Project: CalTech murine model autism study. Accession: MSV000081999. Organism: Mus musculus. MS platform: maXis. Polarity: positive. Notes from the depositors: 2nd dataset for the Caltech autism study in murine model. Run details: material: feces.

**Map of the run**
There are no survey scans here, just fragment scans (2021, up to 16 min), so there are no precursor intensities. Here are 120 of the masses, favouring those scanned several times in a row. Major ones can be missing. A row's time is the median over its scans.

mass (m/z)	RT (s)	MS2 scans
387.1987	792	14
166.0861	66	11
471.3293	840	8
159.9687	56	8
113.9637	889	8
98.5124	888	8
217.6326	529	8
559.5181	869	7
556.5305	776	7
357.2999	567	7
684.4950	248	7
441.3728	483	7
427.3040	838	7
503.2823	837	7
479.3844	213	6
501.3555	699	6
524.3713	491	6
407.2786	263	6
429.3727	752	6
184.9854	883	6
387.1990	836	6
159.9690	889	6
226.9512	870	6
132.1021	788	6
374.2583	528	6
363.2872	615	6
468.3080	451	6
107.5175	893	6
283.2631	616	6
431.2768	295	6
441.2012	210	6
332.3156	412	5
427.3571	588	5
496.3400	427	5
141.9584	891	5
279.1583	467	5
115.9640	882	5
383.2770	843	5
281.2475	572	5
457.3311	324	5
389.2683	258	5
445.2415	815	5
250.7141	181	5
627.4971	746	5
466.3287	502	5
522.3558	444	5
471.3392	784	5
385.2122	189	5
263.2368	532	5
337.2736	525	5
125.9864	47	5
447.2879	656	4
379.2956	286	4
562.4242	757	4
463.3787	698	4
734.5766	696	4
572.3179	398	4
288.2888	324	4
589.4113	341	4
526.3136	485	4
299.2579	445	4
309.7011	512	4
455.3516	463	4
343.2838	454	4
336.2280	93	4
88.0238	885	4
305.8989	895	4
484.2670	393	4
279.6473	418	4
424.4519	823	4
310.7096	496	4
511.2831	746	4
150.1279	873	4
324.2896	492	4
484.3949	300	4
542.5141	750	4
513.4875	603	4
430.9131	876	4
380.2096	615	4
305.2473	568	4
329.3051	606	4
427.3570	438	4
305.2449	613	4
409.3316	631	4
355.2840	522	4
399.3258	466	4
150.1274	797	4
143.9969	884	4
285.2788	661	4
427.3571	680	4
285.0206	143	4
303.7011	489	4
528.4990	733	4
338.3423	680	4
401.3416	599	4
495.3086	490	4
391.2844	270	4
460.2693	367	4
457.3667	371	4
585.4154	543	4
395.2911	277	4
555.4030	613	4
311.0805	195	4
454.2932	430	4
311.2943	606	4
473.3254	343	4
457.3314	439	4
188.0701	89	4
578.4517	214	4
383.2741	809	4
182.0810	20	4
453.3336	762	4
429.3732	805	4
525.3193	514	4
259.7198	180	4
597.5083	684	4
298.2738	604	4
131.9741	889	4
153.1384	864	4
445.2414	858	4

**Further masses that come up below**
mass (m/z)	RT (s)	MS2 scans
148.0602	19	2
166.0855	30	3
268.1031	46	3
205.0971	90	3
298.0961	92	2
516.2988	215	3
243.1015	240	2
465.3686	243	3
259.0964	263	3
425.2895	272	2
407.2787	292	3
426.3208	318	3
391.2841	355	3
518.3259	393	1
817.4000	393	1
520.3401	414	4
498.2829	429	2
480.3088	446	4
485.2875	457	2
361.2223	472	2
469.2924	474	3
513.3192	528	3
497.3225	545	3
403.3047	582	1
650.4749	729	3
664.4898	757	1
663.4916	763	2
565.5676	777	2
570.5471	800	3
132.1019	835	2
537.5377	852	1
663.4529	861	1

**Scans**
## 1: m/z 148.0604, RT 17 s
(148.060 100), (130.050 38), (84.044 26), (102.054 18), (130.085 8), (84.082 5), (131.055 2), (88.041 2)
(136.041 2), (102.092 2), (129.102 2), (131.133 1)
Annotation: Best structure, with high confidence: glutamic acid, NC(CCC(=O)O)C(=O)O (C5H9NO4, [M+H]+). Likely class: Carboxylic acids and derivatives.
Possible structures for C5H9NO4 [M+H]+ (probability): glutamic acid, NC(CCC(=O)O)C(=O)O (92%) | not listed (8%)
Peak assignments: m/z 84.044 C4H6NO+ (CH2O2 + H2O lost) | m/z 102.054 C4H8NO2+ (CH2O2 lost) | m/z 130.050 C5H8NO3+ (H2O lost) | m/z 148.060 C5H10NO4+ (precursor)

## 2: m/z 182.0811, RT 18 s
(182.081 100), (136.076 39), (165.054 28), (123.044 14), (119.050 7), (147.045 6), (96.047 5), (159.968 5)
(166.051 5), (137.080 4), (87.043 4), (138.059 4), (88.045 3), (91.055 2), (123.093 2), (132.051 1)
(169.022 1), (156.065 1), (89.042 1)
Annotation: Formula C9H11NO3, ion [M+H]+. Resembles Tyrosine (NC(Cc1ccc(O)cc1)C(=O)O) but not peak for peak; possibly an isomer. (Organic acids and derivatives > Carboxylic acids and derivatives).
Peak assignments: m/z 91.055 C7H7+ (C2H5NO3 lost) | m/z 119.050 C8H7O+ (CH5NO2 lost) | m/z 123.044 C7H7O2+ (C2H5NO lost) | m/z 136.076 C8H10NO+ (CH2O2 lost) | m/z 147.045 C9H7O2+ (H2O + NH3 lost) | m/z 165.054 C9H9O3+ (NH3 lost) | m/z 182.081 C9H12NO3+ (precursor)

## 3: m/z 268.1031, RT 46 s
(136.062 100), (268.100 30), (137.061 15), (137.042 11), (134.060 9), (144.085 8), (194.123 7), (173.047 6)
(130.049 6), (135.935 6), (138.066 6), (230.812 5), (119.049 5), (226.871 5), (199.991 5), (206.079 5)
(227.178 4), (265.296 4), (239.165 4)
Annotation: Likely Adenosine, Nc1ncnc2c1ncn2C1OC(CO)C(O)C1O (C10H13N5O4, [M+H]+).
Possible structures for C10H13N5O4 [M+H]+ (probability): Adenosine, Nc1ncnc2c1ncn2C1OC(CO)C(O)C1O (77%) | not listed (23%)
Peak assignments: m/z 130.049 C5H8NO3+ (C5H6N4O lost) | m/z 134.060 C8H8NO+ (C2H6N4O3 lost) | m/z 136.062 C5H6N5+ protonated adenine | m/z 173.047 C8H5N4O+ | m/z 268.100 C10H14N5O4+ (precursor)

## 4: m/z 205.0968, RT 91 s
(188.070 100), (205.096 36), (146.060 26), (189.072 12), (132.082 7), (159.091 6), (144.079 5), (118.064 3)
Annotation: Tryptophan, C11H12N2O2, [M+H]+, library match (level 2). SMILES NC(Cc1c[nH]c2ccccc12)C(=O)O The spectrum does not separate it from O=C(O)CNCc1c[nH]c2ccccc12. Belongs to Organoheterocyclic compounds > Indoles and derivatives.
Peak assignments: m/z 118.064 C8H8N+ (C3H5NO2 lost) | m/z 144.079 C10H10N+ (CH3NO2 lost) | m/z 146.060 C9H8NO+ (C2H5NO lost) | m/z 159.091 C10H11N2+ (CH2O2 lost) | m/z 188.070 C11H10NO2+ (NH3 lost) | m/z 205.096 C11H13N2O2+ (precursor)

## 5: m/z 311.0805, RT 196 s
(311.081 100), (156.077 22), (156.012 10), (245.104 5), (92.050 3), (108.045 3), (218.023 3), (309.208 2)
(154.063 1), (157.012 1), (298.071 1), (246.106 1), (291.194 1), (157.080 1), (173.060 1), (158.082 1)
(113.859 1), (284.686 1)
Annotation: Neutral formula C12H14N4O4S ([M+H]+); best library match Sulfadimethoxine, SMILES COc1cc(NS(=O)(=O)c2ccc(N)cc2)nc(OC)n1. Alternative with the same formula: Sulfadoxine (COc1ncnc(NS(=O)(=O)c2ccc(N)cc2)c1OC). Belongs to Benzenoids / Benzene and substituted derivatives.
Peak assignments: m/z 92.050 C6H6N+ | m/z 108.045 C6H6NO+ | m/z 156.012 C6H6NO2S+ (C6H9N3O2 lost) | m/z 156.077 C6H10N3O2+ (C6H5NO2S lost) | m/z 218.023 C6H8N3O4S+ (C6H7N lost) | m/z 245.104 C12H13N4O2+ (H2O2S lost) | m/z 311.081 C12H15N4O4S+ (precursor)

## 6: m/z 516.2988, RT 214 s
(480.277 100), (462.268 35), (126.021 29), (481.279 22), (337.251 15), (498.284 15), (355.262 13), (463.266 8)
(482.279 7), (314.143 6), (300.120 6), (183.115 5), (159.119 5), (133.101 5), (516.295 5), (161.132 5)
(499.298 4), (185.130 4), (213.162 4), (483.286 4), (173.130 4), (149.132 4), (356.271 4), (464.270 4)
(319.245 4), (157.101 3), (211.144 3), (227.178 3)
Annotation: C26H45NO7S, [M+H]+: taurohyocholic acid or an isomer (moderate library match). OC1CCC2(C)C(C1)C(O)C(O)C1C3CCC(C(C)CCC(=O)NCCS(=O)(=O)O)C3(C)CCC12 Could also be Taurocholic acid (CC(CCC(=O)NCCS(=O)(=O)O)C1CCC2C3C(O)CC4CC(O)CCC4(C)C3CC(O)C12C). Belongs to Steroids and steroid derivatives.
Peak assignments: m/z 126.021 C2H8NO3S+ | m/z 337.251 C24H33O+ | m/z 355.262 C24H35O2+ | m/z 462.268 C26H40NO4S+ (3 H2O lost) | m/z 480.277 C26H42NO5S+ (2 H2O lost) | m/z 498.284 C26H44NO6S+ (H2O lost) | m/z 516.295 C26H46NO7S+ (precursor)

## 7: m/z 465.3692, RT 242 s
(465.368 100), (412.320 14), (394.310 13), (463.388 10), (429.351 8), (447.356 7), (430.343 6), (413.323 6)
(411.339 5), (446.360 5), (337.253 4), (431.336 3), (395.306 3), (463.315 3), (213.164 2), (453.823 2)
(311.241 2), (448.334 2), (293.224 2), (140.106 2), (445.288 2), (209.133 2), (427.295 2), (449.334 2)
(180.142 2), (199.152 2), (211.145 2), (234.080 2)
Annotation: Tentatively 1,3-diaminopropane-CA, CC(CCC(=O)NCCCN)C1CCC2C3C(O)CC4CC(O)CCC4(C)C3CC(O)C12C or a related isomer (C27H48N2O4, [M+H]+). Likely class: Steroids and steroid derivatives.
Possible structures (probability): 1,3-diaminopropane-CA, CC(CCC(=O)NCCCN)C1CCC2C3C(O)CC4CC(O)CCC4(C)C3CC(O)C12C as [M+H]+ (19%) | CC(CCC(=O)NC1CC1)C1CCC2C3C(O)CC4CC(O)CCC4(C)C3CC(O)C12C as [M+NH4]+ (15%) | CNCCNC(=O)CCC(C)C1CCC2C3C(O)CC4CC(O)CCC4(C)C3CC(O)C12C as [M+H]+ (11%) | C=CCNC(=O)CCC(C)C1CCC2C3C(O)CC4CC(O)CCC4(C)C3CC(O)C12C as [M+NH4]+ (6%) | CC(CCC(=O)NCCCN)C1CCC2C3C(O)C(O)C4CC(O)CCC4(C)C3CCC12C as [M+H]+ (in silico) (3%) | not listed (46%)
Peak assignments: m/z 140.106 C8H14NO+ | m/z 209.133 C16H17+ | m/z 211.145 C11H19N2O2+ | m/z 213.164 C16H21+ | m/z 293.224 C17H29N2O2+ (C10H20O2 lost) | m/z 337.253 C24H33O+ | m/z 394.310 C27H40NO+ | m/z 395.306 C26H39N2O+ | m/z 411.339 C27H43N2O+ (3 H2O lost) | m/z 412.320 C27H42NO2+ (2 H2O + NH3 lost) | m/z 447.356 C27H47N2O3+ (H2O lost) | m/z 449.334 C26H45N2O4+ (CH4 lost) | m/z 465.368 C27H49N2O4+ (precursor)

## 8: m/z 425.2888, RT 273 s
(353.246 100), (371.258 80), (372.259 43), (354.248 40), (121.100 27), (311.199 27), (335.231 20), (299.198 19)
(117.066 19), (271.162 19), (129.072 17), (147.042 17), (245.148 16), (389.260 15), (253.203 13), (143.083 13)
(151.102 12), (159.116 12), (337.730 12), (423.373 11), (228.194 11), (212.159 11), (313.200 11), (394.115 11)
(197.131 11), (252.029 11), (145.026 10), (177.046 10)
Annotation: Tentatively 2b-Hydroxycholate, CC(CCC(=O)O)C1CCC2C3C(O)CC4CC(O)C(O)CC4(C)C3CC(O)C12C or a related isomer (C24H40O6, [M+H]+). Some main peaks are unassigned, so the spectrum may be mixed.

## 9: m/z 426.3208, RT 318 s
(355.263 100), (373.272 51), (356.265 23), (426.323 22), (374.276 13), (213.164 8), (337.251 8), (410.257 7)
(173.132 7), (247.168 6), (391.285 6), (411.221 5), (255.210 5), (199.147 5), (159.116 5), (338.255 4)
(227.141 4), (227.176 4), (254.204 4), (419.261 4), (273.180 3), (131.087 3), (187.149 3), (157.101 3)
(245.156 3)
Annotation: Tentative: cholic acid (C24H40O5, [M+NH4]+), OC1CC2CC(O)CCC2(C)C2CC(O)C3(C)C(C(C)CCC(=O)O)CCC3C12, or a close isomer. Belongs to Steroids and steroid derivatives.
Peak assignments: m/z 157.101 C12H13+ | m/z 159.116 C12H15+ | m/z 173.132 C13H17+ | m/z 199.147 C15H19+ | m/z 213.164 C16H21+ | m/z 227.141 C16H19O+ | m/z 337.251 C24H33O+ | m/z 355.263 C24H35O2+ | m/z 373.272 C24H37O3+ (2 H2O + NH3 lost) | m/z 391.285 C24H39O4+ (H2O + NH3 lost) | m/z 426.323 C24H44NO5+ (precursor)

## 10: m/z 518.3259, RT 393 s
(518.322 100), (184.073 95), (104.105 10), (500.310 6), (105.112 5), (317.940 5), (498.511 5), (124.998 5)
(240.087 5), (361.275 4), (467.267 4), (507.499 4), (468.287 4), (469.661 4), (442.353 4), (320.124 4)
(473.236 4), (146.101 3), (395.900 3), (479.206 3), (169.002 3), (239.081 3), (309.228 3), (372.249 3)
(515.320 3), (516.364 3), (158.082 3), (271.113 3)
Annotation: LPC 18:3, C26H48NO7P, [M+H]+; lysophosphatidylcholine by its class-specific fragments. Double-bond position and branching are not determined.
Peak assignments: m/z 184.073 C5H15NO4P+ | m/z 361.275 C23H37O3+ | m/z 468.287 C25H43NO5P+ | m/z 500.310 C26H47NO6P+ (H2O lost) | m/z 518.322 C26H49NO7P+ (precursor)

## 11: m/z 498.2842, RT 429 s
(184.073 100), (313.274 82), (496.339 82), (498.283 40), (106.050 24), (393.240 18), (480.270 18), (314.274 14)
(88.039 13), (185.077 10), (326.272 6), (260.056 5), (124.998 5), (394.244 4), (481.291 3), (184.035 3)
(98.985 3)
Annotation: A weak lead: LPS 16:0, C22H44NO9P, [M+H]+.
Peak assignments: m/z 88.039 C3H6NO2+ | m/z 106.050 C3H8NO3+ | m/z 184.073 C5H15NO4P+ | m/z 313.274 C19H37O3+ (C3H8NO6P lost) | m/z 393.240 C19H38O6P+ (C3H7NO3 lost) | m/z 480.270 C22H43NO8P+ (H2O lost) | m/z 498.283 C22H45NO9P+ (precursor)

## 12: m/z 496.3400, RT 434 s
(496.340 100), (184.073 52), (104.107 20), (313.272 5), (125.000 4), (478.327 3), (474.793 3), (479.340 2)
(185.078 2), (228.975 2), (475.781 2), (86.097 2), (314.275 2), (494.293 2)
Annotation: Fragments are those of a lysophosphatidylcholine. Mass fits LPC 16:0, C24H50NO7P, as [M+H]+. The spectrum gives chain length, not branching or attachment site.
Peak assignments: m/z 104.107 C5H14NO+ | m/z 125.000 C2H6O4P+ | m/z 184.073 C5H15NO4P+ | m/z 313.272 C19H37O3+ (C5H14NO4P lost) | m/z 478.327 C24H49NO6P+ (H2O lost) | m/z 496.340 C24H51NO7P+ (precursor)

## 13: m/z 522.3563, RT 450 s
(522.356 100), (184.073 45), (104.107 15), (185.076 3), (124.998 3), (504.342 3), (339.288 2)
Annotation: Lipid: LPC 18:1 (C26H52NO7P, [M+H]+).
Peak assignments: m/z 104.107 C5H14NO+ | m/z 124.998 C2H6O4P+ | m/z 184.073 C5H15NO4P+ | m/z 504.342 C26H51NO6P+ (H2O lost) | m/z 522.356 C26H53NO7P+ (precursor)

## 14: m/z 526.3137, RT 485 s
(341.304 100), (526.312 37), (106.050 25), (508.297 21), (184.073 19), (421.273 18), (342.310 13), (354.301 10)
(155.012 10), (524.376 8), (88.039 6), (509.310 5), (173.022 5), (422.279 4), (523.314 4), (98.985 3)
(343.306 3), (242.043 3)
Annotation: Lipid LPS 18:0 (C24H48NO9P, [M+H]+); chains and positions are not fixed.
Peak assignments: m/z 88.039 C3H6NO2+ | m/z 106.050 C3H8NO3+ | m/z 184.073 C5H15NO4P+ | m/z 341.304 C21H41O3+ (C3H8NO6P lost) | m/z 354.301 C21H40NO3+ (C3H9O6P lost) | m/z 421.273 C21H42O6P+ (C3H7NO3 lost) | m/z 526.312 C24H49NO9P+ (precursor)

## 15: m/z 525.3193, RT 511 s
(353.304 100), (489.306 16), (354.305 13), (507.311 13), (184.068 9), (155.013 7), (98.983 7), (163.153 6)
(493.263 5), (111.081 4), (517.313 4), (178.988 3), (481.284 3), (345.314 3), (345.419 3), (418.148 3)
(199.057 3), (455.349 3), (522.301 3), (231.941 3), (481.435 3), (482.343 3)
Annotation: A weak lead: LPG 19:1, C25H49O9P, [M+H]+.
Peak assignments: m/z 98.983 H4O4P+ | m/z 353.304 C22H41O3+ (C3H9O6P lost) | m/z 507.311 C25H48O8P+ (H2O lost)

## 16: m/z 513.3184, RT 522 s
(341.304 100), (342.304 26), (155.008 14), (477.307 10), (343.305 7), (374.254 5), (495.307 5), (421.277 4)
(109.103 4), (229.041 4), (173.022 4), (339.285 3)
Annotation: Probably LPG 18:0, C24H49O9P, as [M+H]+.
Peak assignments: m/z 341.304 C21H41O3+ (C3H9O6P lost) | m/z 495.307 C24H48O8P+ (H2O lost)

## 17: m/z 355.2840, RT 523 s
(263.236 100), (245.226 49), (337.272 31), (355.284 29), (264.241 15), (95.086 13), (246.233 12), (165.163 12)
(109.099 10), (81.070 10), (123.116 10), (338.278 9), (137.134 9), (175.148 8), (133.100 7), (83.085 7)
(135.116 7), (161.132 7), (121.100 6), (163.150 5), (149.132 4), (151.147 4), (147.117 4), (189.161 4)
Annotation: Lipid MG 18:2 (C21H38O4, [M+H]+), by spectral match. The chain is known only by its carbons and double bonds. (monoacylglycerol).
Peak assignments: m/z 81.070 C6H9+ | m/z 83.085 C6H11+ | m/z 95.086 C7H11+ | m/z 121.100 C9H13+ | m/z 123.116 C9H15+ | m/z 133.100 C10H13+ | m/z 135.116 C10H15+ | m/z 147.117 C11H15+ | m/z 149.132 C11H17+ | m/z 151.147 C11H19+ | m/z 161.132 C12H17+ | m/z 165.163 C12H21+ (C9H18O4 lost) | m/z 175.148 C13H19+ | m/z 245.226 C18H29+ | m/z 263.236 C18H31O+ (C3H8O3 lost) | m/z 337.272 C21H37O3+ (H2O lost) | m/z 355.284 C21H39O4+ (precursor)

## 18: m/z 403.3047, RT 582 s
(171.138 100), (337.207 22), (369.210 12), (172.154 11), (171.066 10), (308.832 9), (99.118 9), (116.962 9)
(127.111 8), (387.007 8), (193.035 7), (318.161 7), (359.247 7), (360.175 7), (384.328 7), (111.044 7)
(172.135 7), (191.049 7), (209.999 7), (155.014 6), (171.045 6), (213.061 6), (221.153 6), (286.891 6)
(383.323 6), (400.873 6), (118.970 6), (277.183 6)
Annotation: Tentatively Triethylene glycol bis(2-ethylhexanoate), CCCCC(CC)C(=O)OCCOCCOCCOC(=O)C(CC)CCCC or a related isomer (C22H42O6, [M+H]+).
Possible structures for C22H42O6 [M+H]+ (probability): Triethylene glycol bis(2-ethylhexanoate), CCCCC(CC)C(=O)OCCOCCOCCOC(=O)C(CC)CCCC (14%) | 2-[2-(2-octanoyloxyethoxy)ethoxy]ethyl octanoate, CCCCCCCC(=O)OCCOCCOCCOC(=O)CCCCCCC (3%) | not listed (83%)
Peak assignments: m/z 111.044 C6H7O2+ | m/z 127.111 C8H15O+ | m/z 171.138 C10H19O2+ | m/z 221.153 C14H21O2+

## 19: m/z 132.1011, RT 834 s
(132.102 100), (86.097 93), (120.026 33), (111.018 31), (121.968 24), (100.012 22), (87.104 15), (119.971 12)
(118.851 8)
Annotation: Tentatively Leucine, CC(C)CC(N)C(=O)O or a related isomer (C6H13NO2, [M+H]+).

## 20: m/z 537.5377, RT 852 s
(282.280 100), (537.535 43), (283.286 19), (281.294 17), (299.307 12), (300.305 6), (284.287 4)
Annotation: Tentatively N-[2-(hexadecanoylamino)ethyl]hexadecanamide, CCCCCCCCCCCCCCCC(=O)NCCNC(=O)CCCCCCCCCCCCCCC or a related isomer (C34H68N2O2, [M+H]+). Likely class: Fatty Acyls.
Possible structures for C34H68N2O2 [M+H]+ (probability): N-[2-(hexadecanoylamino)ethyl]hexadecanamide, CCCCCCCCCCCCCCCC(=O)NCCNC(=O)CCCCCCCCCCCCCCC (39%) | not listed (61%)
Peak assignments: m/z 281.294 C18H37N2+ | m/z 282.280 C18H36NO+ | m/z 299.307 C18H39N2O+ | m/z 537.535 C34H69N2O2+ (precursor)

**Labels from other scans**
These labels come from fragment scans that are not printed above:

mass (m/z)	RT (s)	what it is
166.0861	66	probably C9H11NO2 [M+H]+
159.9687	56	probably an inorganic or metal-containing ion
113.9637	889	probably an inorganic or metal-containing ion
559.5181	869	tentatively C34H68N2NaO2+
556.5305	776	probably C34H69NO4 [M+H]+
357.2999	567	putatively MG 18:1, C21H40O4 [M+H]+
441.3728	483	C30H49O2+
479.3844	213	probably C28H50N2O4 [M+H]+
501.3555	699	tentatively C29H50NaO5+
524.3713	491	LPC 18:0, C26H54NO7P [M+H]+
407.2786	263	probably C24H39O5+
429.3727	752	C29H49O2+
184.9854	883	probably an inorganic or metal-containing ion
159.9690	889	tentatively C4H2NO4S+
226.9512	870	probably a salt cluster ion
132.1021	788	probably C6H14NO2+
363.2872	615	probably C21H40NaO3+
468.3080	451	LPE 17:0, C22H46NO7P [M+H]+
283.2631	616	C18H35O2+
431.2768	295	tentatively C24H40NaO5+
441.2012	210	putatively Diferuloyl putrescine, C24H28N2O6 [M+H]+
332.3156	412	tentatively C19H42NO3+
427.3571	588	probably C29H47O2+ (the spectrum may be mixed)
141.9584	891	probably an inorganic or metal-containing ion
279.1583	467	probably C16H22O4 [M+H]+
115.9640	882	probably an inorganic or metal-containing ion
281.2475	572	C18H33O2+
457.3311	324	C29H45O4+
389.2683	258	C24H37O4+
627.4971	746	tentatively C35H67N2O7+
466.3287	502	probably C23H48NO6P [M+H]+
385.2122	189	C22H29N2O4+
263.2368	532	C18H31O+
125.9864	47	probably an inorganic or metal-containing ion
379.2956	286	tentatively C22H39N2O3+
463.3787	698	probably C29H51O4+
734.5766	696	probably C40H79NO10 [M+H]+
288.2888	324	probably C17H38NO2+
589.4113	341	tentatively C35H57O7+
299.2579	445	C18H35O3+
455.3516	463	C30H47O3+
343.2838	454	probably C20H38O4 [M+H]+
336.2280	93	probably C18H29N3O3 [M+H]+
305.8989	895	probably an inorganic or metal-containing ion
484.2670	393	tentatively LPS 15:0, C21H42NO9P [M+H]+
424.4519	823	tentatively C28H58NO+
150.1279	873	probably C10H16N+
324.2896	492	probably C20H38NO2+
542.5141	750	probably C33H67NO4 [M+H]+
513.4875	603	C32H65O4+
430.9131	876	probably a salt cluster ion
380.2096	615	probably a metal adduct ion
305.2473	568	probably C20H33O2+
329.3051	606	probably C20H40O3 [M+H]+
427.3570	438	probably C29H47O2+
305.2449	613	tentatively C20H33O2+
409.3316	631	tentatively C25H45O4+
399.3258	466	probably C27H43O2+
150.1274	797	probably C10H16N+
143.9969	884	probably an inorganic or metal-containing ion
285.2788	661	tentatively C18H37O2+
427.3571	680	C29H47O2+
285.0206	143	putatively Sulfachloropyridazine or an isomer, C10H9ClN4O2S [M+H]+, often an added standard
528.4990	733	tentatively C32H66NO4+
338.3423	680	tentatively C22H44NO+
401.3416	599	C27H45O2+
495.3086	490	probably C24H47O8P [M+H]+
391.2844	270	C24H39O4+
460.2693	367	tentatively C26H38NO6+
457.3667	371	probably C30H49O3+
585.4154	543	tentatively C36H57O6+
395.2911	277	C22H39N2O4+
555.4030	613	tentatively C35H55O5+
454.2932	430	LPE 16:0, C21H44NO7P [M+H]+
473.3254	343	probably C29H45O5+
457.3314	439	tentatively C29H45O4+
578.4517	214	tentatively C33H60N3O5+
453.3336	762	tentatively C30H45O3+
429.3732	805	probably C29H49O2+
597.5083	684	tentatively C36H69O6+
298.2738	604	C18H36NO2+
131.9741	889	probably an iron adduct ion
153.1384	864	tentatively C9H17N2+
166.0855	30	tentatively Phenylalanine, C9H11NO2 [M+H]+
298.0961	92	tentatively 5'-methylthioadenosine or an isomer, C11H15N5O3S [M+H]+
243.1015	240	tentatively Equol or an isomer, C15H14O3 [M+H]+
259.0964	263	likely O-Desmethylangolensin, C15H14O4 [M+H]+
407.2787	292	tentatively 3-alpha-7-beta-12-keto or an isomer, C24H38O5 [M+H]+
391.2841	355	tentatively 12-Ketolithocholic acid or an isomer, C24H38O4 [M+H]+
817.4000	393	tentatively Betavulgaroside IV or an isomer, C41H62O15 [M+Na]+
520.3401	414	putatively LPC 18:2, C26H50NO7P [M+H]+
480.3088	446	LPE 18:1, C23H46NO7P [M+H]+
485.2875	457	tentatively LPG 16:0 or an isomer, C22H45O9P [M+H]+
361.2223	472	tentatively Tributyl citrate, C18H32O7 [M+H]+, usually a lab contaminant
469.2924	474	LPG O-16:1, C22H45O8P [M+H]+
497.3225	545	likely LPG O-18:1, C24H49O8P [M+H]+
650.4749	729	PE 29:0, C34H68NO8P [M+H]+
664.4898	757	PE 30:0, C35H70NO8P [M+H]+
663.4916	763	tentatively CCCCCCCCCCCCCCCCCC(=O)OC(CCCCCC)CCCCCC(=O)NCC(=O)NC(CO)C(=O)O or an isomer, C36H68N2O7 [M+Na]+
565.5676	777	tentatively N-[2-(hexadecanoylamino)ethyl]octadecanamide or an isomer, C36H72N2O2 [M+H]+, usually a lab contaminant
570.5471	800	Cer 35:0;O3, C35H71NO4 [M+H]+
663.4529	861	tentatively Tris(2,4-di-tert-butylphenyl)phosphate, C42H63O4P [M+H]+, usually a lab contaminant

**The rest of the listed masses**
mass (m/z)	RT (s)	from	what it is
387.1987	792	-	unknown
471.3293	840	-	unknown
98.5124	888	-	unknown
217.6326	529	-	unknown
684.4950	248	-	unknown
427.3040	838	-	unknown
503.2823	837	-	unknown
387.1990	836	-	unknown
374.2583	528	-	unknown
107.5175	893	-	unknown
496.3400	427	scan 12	LPC 16:0, C24H50NO7P [M+H]+
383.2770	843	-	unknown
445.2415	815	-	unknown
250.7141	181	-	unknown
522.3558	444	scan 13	LPC 18:1, C26H52NO7P [M+H]+
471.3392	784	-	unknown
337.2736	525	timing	probably [M+H-H2O]+ of the molecule that gives 355.2840 (putatively MG 18:2)
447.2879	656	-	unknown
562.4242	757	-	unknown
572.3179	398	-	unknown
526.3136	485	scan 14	LPS 18:0, C24H48NO9P [M+H]+
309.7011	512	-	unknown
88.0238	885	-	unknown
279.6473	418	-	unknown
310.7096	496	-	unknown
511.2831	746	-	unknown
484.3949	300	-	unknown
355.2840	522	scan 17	putatively MG 18:2, C21H38O4 [M+H]+
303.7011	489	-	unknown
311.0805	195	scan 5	putatively Sulfadimethoxine or an isomer, C12H14N4O4S [M+H]+, often an added standard
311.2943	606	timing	probably [M+H-H2O]+ of the molecule that gives 329.3051 (C20H40O3)
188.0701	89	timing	probably [M+H-NH3]+ of the molecule that gives 205.0971 (putatively Tryptophan or an isomer)
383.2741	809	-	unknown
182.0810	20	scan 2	tentatively Tyrosine or an isomer, C9H11NO3 [M+H]+
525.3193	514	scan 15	tentatively LPG 19:1, C25H49O9P [M+H]+
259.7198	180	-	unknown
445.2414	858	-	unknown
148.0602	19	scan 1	glutamic acid, C5H9NO4 [M+H]+
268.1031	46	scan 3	likely Adenosine, C10H13N5O4 [M+H]+
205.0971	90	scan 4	putatively Tryptophan or an isomer, C11H12N2O2 [M+H]+
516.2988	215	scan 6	tentatively taurohyocholic acid or an isomer, C26H45NO7S [M+H]+
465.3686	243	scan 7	tentatively 1,3-diaminopropane-CA or an isomer, C27H48N2O4 [M+H]+
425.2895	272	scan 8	tentatively 2b-Hydroxycholate or an isomer, C24H40O6 [M+H]+ (the spectrum may be mixed)
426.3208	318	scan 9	tentatively cholic acid or an isomer, C24H40O5 [M+NH4]+
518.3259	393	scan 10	LPC 18:3, C26H48NO7P [M+H]+
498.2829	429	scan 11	tentatively LPS 16:0, C22H44NO9P [M+H]+
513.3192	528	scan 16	likely LPG 18:0, C24H49O9P [M+H]+
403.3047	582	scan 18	tentatively Triethylene glycol bis(2-ethylhexanoate) or an isomer, C22H42O6 [M+H]+, usually a lab contaminant
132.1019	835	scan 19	tentatively Leucine or an isomer, C6H13NO2 [M+H]+
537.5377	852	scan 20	tentatively N-[2-(hexadecanoylamino)ethyl]hexadecanamide or an isomer, C34H68N2O2 [M+H]+, usually a lab contaminant

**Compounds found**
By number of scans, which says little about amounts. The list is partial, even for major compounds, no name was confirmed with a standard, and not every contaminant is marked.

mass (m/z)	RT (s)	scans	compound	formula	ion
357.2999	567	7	putatively MG 18:1	C21H40O4	[M+H]+
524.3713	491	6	LPC 18:0	C26H54NO7P	[M+H]+
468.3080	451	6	LPE 17:0	C22H46NO7P	[M+H]+
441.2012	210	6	putatively Diferuloyl putrescine	C24H28N2O6	[M+H]+
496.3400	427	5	LPC 16:0	C24H50NO7P	[M+H]+
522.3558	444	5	LPC 18:1	C26H52NO7P	[M+H]+
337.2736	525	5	putatively MG 18:2	C21H38O4	probably [M+H-H2O]+
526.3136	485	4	LPS 18:0	C24H48NO9P	[M+H]+
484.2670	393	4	tentatively LPS 15:0	C21H42NO9P	[M+H]+
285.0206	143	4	putatively Sulfachloropyridazine or an isomer, often an added standard	C10H9ClN4O2S	[M+H]+
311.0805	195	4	putatively Sulfadimethoxine or an isomer, often an added standard	C12H14N4O4S	[M+H]+
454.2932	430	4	LPE 16:0	C21H44NO7P	[M+H]+
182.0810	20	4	tentatively Tyrosine or an isomer	C9H11NO3	[M+H]+
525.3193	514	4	tentatively LPG 19:1	C25H49O9P	[M+H]+
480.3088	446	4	LPE 18:1	C23H46NO7P	[M+H]+
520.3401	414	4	putatively LPC 18:2	C26H50NO7P	[M+H]+
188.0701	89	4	putatively Tryptophan or an isomer	C11H12N2O2	probably [M+H-NH3]+
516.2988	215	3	tentatively taurohyocholic acid or an isomer	C26H45NO7S	[M+H]+
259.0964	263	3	likely O-Desmethylangolensin	C15H14O4	[M+H]+
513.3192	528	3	likely LPG 18:0	C24H49O9P	[M+H]+
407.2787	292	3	tentatively 3-alpha-7-beta-12-keto or an isomer	C24H38O5	[M+H]+
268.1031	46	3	likely Adenosine	C10H13N5O4	[M+H]+
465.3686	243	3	tentatively 1,3-diaminopropane-CA or an isomer	C27H48N2O4	[M+H]+
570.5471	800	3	Cer 35:0;O3	C35H71NO4	[M+H]+
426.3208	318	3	tentatively cholic acid or an isomer	C24H40O5	[M+NH4]+
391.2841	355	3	tentatively 12-Ketolithocholic acid or an isomer	C24H38O4	[M+H]+
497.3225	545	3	likely LPG O-18:1	C24H49O8P	[M+H]+
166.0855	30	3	tentatively Phenylalanine	C9H11NO2	[M+H]+
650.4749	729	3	PE 29:0	C34H68NO8P	[M+H]+
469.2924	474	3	LPG O-16:1	C22H45O8P	[M+H]+
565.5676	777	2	tentatively N-[2-(hexadecanoylamino)ethyl]octadecanamide or an isomer, usually a lab contaminant	C36H72N2O2	[M+H]+
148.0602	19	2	glutamic acid	C5H9NO4	[M+H]+
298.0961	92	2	tentatively 5'-methylthioadenosine or an isomer	C11H15N5O3S	[M+H]+
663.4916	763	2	tentatively CCCCCCCCCCCCCCCCCC(=O)OC(CCCCCC)CCCCCC(=O)NCC(=O)NC(CO)C(=O)O or an isomer	C36H68N2O7	[M+Na]+
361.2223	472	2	tentatively Tributyl citrate, usually a lab contaminant	C18H32O7	[M+H]+
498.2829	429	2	tentatively LPS 16:0	C22H44NO9P	[M+H]+
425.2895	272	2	tentatively 2b-Hydroxycholate or an isomer (the spectrum may be mixed)	C24H40O6	[M+H]+
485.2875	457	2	tentatively LPG 16:0 or an isomer	C22H45O9P	[M+H]+
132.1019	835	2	tentatively Leucine or an isomer	C6H13NO2	[M+H]+
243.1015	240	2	tentatively Equol or an isomer	C15H14O3	[M+H]+
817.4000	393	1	tentatively Betavulgaroside IV or an isomer	C41H62O15	[M+Na]+
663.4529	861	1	tentatively Tris(2,4-di-tert-butylphenyl)phosphate, usually a lab contaminant	C42H63O4P	[M+H]+
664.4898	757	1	PE 30:0	C35H70NO8P	[M+H]+
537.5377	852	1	tentatively N-[2-(hexadecanoylamino)ethyl]hexadecanamide or an isomer, usually a lab contaminant	C34H68N2O2	[M+H]+
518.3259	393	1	LPC 18:3	C26H48NO7P	[M+H]+
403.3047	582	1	tentatively Triethylene glycol bis(2-ethylhexanoate) or an isomer, usually a lab contaminant	C22H42O6	[M+H]+